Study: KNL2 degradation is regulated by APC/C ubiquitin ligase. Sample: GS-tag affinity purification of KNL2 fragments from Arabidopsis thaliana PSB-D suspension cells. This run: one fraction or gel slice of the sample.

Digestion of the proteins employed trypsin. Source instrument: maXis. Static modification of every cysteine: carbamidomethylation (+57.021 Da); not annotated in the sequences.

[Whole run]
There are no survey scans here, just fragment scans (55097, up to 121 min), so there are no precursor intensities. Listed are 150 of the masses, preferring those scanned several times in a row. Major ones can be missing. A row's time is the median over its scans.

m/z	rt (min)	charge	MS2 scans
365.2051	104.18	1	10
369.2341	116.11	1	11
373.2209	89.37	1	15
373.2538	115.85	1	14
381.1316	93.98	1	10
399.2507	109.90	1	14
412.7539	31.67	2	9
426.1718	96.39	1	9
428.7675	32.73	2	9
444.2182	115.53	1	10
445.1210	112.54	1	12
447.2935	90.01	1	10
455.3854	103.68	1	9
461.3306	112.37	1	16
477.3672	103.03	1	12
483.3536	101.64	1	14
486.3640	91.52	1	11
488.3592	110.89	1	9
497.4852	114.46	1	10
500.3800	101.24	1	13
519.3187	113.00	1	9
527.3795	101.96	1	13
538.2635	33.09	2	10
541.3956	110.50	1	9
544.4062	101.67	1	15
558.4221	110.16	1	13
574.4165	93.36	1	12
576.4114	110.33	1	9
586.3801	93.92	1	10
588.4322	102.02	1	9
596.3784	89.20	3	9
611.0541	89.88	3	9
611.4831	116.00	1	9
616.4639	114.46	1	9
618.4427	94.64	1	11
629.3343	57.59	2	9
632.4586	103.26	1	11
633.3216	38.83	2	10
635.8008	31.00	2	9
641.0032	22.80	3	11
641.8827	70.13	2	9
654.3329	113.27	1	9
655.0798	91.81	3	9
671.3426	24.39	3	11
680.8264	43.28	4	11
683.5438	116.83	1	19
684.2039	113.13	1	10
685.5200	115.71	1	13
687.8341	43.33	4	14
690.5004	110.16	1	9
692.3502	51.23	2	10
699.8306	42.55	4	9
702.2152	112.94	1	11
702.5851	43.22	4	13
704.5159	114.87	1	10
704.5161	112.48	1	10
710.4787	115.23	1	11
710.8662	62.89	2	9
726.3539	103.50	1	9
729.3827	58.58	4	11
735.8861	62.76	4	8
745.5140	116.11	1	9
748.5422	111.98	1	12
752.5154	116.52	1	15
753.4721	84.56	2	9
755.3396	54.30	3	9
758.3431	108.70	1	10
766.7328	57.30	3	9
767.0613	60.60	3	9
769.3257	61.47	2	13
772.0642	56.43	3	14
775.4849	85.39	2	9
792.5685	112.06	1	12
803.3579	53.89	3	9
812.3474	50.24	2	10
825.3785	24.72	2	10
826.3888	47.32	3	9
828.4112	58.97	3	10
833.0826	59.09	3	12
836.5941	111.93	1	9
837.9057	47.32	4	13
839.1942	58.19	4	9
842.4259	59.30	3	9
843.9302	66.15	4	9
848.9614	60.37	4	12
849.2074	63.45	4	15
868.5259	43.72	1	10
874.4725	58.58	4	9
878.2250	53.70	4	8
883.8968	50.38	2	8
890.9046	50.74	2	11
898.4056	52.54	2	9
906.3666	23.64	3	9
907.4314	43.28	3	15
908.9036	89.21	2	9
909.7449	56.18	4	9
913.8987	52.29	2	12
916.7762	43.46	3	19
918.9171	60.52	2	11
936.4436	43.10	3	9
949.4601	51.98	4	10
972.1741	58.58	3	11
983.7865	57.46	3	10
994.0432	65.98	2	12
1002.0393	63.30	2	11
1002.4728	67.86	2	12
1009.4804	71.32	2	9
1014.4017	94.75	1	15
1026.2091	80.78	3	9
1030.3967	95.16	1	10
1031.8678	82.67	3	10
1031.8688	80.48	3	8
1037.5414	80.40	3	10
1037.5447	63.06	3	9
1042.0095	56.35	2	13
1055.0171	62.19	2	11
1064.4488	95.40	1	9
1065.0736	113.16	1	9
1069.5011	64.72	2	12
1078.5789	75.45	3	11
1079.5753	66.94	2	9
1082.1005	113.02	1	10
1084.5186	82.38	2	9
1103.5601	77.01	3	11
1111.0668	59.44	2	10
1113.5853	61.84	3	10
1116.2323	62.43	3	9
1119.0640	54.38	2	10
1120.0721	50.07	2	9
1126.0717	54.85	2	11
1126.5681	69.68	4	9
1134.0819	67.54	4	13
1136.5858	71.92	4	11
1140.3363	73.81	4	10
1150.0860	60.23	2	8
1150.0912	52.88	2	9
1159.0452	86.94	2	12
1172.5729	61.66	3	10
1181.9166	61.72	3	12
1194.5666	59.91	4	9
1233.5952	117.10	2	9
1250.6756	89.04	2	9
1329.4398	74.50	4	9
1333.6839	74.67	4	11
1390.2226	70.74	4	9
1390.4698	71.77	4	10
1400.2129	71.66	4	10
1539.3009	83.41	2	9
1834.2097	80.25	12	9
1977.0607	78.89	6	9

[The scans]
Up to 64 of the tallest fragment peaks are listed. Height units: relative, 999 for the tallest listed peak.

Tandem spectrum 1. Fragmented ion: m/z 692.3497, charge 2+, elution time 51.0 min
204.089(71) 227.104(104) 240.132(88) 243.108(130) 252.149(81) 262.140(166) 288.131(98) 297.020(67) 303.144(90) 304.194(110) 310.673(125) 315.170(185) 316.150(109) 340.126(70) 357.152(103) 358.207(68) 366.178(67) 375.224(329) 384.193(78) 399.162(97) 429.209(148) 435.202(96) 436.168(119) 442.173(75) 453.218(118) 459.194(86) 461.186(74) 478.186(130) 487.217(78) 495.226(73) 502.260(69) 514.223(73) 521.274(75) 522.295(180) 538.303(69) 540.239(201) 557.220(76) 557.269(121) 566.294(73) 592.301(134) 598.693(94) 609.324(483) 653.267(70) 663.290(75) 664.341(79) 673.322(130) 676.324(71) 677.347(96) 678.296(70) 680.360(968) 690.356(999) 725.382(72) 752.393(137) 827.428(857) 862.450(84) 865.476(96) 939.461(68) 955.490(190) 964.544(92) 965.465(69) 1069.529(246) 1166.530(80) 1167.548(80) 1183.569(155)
First choice: SLNNQFASFIDK (high, 99%)
Protein: Keratin, type II cytoskeletal 1 (KRT1, P04264, Homo sapiens) (or a close relative), a common contaminant
Identified fragments:
262.140 y2
375.224 y3
522.295 y4
609.324 y5
680.360 y6
827.428 y7
955.490 y8
1069.529 y9
1183.569 y10
592.301 y10^2
315.170 b3
429.209 b4
557.269 b5
1166.530 y10-17
540.239 b5-17
243.108 int NQ
357.152 int NNQ

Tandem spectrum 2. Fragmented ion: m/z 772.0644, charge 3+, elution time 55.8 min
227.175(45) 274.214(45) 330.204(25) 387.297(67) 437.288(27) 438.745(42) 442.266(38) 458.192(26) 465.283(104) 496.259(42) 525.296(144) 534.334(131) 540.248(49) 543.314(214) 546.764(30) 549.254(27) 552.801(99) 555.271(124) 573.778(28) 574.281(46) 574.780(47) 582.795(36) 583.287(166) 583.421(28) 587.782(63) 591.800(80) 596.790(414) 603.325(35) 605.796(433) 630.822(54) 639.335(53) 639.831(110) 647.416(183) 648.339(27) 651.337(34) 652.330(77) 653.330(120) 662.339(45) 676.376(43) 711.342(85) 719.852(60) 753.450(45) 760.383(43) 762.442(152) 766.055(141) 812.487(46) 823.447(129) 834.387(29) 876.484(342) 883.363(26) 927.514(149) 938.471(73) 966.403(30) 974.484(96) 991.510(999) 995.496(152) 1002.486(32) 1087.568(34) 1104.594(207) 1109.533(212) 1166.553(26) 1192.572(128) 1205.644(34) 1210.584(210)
First choice: NYAGVFTDAGLTLKTSQGLETQ (low, 60%)
Protein: Complement C3 (C3, Q2UVX4, Bos taurus), a common contaminant, if the peptide is right
Identified fragments:
991.510 y9
496.259 y9^2
1104.594 y10
552.801 y10^2
1205.644 y11
603.325 y11^2
1109.533 b11
1210.584 b12
974.484 y9-17
1087.568 y10-17
1192.572 b12-18
766.055 prec-18^3

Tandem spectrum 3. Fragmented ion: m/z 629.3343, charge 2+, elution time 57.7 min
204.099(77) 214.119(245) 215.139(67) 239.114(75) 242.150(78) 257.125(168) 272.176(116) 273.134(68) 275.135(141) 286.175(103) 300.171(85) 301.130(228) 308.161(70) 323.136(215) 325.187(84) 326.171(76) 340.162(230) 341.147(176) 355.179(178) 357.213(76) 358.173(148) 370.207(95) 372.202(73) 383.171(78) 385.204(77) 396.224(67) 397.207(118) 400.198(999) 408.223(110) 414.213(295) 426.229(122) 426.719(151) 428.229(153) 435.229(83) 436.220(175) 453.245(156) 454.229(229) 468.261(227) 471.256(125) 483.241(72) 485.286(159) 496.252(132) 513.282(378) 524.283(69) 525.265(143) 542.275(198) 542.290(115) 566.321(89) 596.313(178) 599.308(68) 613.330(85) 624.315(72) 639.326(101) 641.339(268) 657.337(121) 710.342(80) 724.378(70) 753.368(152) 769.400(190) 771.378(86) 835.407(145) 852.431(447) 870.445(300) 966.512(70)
First choice: VNWIQQTIAAN (high, 99%)
Protein: Trypsin (P00761, Sus scrofa), a common contaminant
Identified fragments:
204.099 y2
275.135 y3
214.119 b2
400.198 b3
513.282 b4
641.339 b5
769.400 b6
870.445 b7
257.125 y3-18
370.207 y4-18
471.256 y5-18
599.308 y6-18
383.171 b3-17
496.252 b4-17
624.315 b5-17
852.431 b7-18
966.512 b8-17
372.202 a3
485.286 a4
286.175 int TIA
340.162 int QQT-18
357.213 int TIAA
358.173 int QQT
414.213 int NWI
428.229 int WIQ
542.275 int NWIQ

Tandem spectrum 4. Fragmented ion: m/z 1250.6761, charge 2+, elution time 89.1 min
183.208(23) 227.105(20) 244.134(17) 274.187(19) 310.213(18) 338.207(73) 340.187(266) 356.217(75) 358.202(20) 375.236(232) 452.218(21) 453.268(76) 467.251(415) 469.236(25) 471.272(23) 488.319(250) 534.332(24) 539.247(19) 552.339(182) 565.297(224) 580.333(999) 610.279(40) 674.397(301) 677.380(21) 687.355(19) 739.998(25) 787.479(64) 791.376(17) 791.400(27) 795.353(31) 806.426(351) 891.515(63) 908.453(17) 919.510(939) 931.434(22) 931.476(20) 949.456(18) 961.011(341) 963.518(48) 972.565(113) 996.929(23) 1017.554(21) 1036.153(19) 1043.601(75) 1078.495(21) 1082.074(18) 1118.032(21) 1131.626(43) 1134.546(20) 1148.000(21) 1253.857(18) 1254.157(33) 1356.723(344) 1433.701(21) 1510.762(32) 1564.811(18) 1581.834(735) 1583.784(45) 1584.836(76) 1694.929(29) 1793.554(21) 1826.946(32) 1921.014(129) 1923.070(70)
First choice: (-17.03)-QLIELPELPQPESAGQLWLTVR (high, 99%)
Protein: Beta-galactosidase (lacZ, P00722, Escherichia coli)
Identified fragments:
274.187 y2
375.236 y3
488.319 y4
674.397 y5
787.479 y6
972.565 y8
1043.601 y9
1356.723 y12
1581.834 y14
1694.929 y15
1921.014 y17
961.011 y17^2
1017.554 y18^2
1082.074 y19^2
338.207 b3
467.251 b4
580.333 b5
677.380 b6
806.426 b7
919.510 b8
1826.946 b17
1564.811 y14-17
1510.762 b14-18
310.213 a3
552.339 a5
891.515 a8
340.187 int ELP
356.217 int LIE
453.268 int IELP
539.247 int PQPES
565.297 int PELPQ
610.279 int PQPESA

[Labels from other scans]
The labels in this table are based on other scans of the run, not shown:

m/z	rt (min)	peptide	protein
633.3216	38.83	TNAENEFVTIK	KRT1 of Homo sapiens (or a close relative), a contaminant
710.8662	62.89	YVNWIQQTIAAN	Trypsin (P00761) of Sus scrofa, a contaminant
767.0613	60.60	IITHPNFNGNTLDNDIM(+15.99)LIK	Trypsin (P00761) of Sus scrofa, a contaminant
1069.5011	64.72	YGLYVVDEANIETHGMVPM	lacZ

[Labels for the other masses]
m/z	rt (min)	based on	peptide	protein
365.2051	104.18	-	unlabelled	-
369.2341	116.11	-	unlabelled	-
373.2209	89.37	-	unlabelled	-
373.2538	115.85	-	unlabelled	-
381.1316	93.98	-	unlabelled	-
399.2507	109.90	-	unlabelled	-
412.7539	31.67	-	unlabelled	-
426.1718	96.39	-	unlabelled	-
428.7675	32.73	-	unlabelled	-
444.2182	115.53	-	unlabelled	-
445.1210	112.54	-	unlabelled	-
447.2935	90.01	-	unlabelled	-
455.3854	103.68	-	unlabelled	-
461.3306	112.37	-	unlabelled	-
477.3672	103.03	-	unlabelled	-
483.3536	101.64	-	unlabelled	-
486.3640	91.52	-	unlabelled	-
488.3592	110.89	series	probably an ethoxylated polymer, one of a series with steps of C2H4O	-
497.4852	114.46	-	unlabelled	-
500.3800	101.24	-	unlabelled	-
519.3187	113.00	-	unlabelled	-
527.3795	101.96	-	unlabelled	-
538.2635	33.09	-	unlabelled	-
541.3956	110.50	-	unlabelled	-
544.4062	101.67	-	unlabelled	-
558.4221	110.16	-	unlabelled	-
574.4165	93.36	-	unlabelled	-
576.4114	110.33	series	probably an ethoxylated polymer, one of a series with steps of C2H4O	-
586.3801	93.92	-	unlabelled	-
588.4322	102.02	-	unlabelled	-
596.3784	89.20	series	probably an ethoxylated polymer, one of a series with steps of C2H4O	-
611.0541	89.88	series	probably an ethoxylated polymer, one of a series with steps of C2H4O	-
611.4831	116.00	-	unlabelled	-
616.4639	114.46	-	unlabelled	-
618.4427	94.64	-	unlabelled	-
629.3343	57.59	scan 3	VNWIQQTIAAN	Trypsin (P00761) of Sus scrofa, a contaminant
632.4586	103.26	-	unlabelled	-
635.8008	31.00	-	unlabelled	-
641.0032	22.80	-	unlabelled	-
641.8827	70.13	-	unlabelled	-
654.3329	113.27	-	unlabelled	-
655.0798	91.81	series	probably an ethoxylated polymer, one of a series with steps of C2H4O	-
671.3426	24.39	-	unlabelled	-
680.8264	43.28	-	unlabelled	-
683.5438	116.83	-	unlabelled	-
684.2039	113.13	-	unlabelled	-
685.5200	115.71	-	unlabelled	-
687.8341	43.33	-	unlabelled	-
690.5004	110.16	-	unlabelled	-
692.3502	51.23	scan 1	SLNNQFASFIDK	KRT1 of Homo sapiens (or a close relative), a contaminant
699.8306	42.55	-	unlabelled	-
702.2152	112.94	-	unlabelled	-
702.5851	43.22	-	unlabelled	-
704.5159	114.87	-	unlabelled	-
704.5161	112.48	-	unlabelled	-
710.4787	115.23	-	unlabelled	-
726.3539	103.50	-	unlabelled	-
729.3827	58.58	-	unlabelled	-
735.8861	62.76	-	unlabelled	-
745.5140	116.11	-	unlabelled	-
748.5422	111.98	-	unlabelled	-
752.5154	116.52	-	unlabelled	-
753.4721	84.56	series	probably an ethoxylated polymer, one of a series with steps of C2H4O	-
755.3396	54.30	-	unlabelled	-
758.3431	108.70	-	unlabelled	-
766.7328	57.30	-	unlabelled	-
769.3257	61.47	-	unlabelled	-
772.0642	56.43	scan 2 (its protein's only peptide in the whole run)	NYAGVFTDAGLTLKTSQGLETQ (uncertain)	C3 of Bos taurus, a contaminant, if the peptide is right (rests on one peptide)
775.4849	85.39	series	probably an ethoxylated polymer, one of a series with steps of C2H4O	-
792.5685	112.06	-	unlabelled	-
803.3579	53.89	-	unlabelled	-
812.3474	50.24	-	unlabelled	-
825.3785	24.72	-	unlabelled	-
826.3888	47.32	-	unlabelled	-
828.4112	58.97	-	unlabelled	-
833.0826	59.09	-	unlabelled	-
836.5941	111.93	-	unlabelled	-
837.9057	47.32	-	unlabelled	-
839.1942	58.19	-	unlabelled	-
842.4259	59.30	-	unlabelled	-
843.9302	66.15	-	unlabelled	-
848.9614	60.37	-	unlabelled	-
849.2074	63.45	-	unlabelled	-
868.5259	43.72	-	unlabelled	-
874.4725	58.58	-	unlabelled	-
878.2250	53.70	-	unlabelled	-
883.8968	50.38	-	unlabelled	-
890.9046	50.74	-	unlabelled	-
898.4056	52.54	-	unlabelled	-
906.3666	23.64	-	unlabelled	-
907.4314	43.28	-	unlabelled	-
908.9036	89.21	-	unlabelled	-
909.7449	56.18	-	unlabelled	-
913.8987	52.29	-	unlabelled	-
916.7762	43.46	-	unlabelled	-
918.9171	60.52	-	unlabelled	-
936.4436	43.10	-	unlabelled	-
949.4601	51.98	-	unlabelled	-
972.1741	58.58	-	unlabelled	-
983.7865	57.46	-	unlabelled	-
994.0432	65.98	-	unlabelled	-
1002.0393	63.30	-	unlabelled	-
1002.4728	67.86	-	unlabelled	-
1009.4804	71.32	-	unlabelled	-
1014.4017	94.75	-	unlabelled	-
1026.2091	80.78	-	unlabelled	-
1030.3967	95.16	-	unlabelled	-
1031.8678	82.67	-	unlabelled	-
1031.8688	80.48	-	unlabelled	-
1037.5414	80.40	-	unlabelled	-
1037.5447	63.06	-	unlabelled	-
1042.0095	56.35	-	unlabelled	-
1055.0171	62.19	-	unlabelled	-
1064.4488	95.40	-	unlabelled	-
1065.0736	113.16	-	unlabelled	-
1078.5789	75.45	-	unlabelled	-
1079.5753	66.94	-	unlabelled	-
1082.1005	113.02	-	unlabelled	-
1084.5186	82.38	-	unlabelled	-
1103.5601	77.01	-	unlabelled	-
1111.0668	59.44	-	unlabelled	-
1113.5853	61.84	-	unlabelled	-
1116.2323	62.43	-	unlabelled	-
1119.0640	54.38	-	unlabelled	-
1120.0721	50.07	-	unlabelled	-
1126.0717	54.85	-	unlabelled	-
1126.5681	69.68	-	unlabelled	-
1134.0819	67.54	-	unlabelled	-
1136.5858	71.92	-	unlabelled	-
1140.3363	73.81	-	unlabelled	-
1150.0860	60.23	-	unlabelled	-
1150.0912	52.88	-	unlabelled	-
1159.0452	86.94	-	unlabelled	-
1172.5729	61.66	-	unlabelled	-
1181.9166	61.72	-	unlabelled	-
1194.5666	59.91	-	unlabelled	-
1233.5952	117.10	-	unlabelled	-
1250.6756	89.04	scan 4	(-17.03)-QLIELPELPQPESAGQLWLTVR	lacZ
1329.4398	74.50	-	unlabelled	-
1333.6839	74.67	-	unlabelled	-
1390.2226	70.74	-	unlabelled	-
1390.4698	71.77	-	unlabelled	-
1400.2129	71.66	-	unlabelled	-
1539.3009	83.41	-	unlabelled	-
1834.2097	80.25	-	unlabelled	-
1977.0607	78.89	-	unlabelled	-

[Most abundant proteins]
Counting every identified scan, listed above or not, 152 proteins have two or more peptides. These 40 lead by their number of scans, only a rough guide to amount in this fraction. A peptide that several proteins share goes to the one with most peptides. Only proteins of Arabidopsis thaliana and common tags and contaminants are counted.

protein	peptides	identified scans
Keratin, type II cytoskeletal 1 (KRT1, P04264, Homo sapiens), a common contaminant	45	167
Keratin, type I cytoskeletal 10 (KRT10, P13645, Homo sapiens), a common contaminant	41	164
Trypsin (P00761, Sus scrofa), a common contaminant	24	152
Keratin, type I cytoskeletal 9 (KRT9, P35527, Homo sapiens), a common contaminant	36	139
Beta-galactosidase (lacZ, P00722, Escherichia coli)	10	110
Keratin, type II cytoskeletal 2 epidermal (KRT2, P35908, Homo sapiens), a common contaminant	30	92
Protein TIC110, chloroplastic (TIC110, Q8LPR9)	33	89
2-oxoglutarate dehydrogenase, mitochondrial (At3g55410, F4IWV2)	30	87
110 kDa U5 small nuclear ribonucleoprotein component CLO (CLO, Q9LNC5)	29	75
Protein transport protein SEC31 homolog B (SEC31B, Q8L611)	20	60
Keratin, type II cytoskeletal 6A (KRT6A, P02538, Homo sapiens), a common contaminant	20	51
Eukaryotic translation initiation factor 3 subunit A (TIF3A1, Q9LD55)	16	36
Keratin, type I cytoskeletal 14 (KRT14, P02533, Homo sapiens), a common contaminant	16	33
Emb2734 (AXX17_At5g19740, A0A178UQ41)	16	33
At2g44720/F16B22.21 (At2g44710, Q8RWQ1)	15	31
Replication factor C subunit 1 (RFC1, Q9C587)	13	30
Eukaryotic translation initiation factor 3 subunit C (TIF3C1, O49160)	14	29
2-oxoglutarate dehydrogenase, mitochondrial (AT9943_LOCUS23167, A0A7G2FPY4)	11	28
Carbohydrate-binding-like fold (AN1_LOCUS16616, A0A654FK49)	12	24
Keratin, type II cytoskeletal 5 (KRT5, P13647, Homo sapiens), a common contaminant	9	24
Tubulin beta-4 chain (TUBB4, P24636) (or a close relative)	8	24
SART-1 family protein DOT2 (DOT2, Q9LFE0)	12	23
Lon protease homolog 1, mitochondrial (LON1, P93655)	12	23
DExH-box ATP-dependent RNA helicase DExH3 (At1g48650, F4HYJ7)	10	23
Coatomer subunit alpha-2 (At2g21390, Q9SJT9)	13	22
Exocyst complex component SEC8 (SEC8, Q93YU5)	13	22
Albumin (ALB, P02768, Homo sapiens), a common contaminant	11	22
Clathrin heavy chain 1 (CHC1, Q0WNJ6)	9	21
DENN domain and WD repeat-containing protein SCD1 (SCD1, Q8RXA7)	9	21
Exportin-2 (CAS, Q9ZPY7)	10	20
hypothetical protein (AN1_LOCUS26742, A0A654GF01)	10	20
Importin beta-like SAD2 homolog (At3g59020, F4J738)	8	20
Spliceosome-associated protein 130 A (SAP130A, P0DKL4)	10	19
FACT complex subunit SPT16 (SPT16, O82491)	10	19
Protein CTR9 homolog (VIP6, B5X0I6)	11	17
Cullin-associated NEDD8-dissociated protein 1 (CAND1, Q8L5Y6)	11	17
Guanylate-binding family protein (GBPL3, F4KG14)	9	17
Exocyst complex component SEC5A (SEC5A, Q8S3U9)	8	17
ISWI chromatin-remodeling complex ATPase CHR17 (CHR17, F4JY24)	7	17
Protein EXPORTIN 1A (XPO1, Q9SMV6)	9	16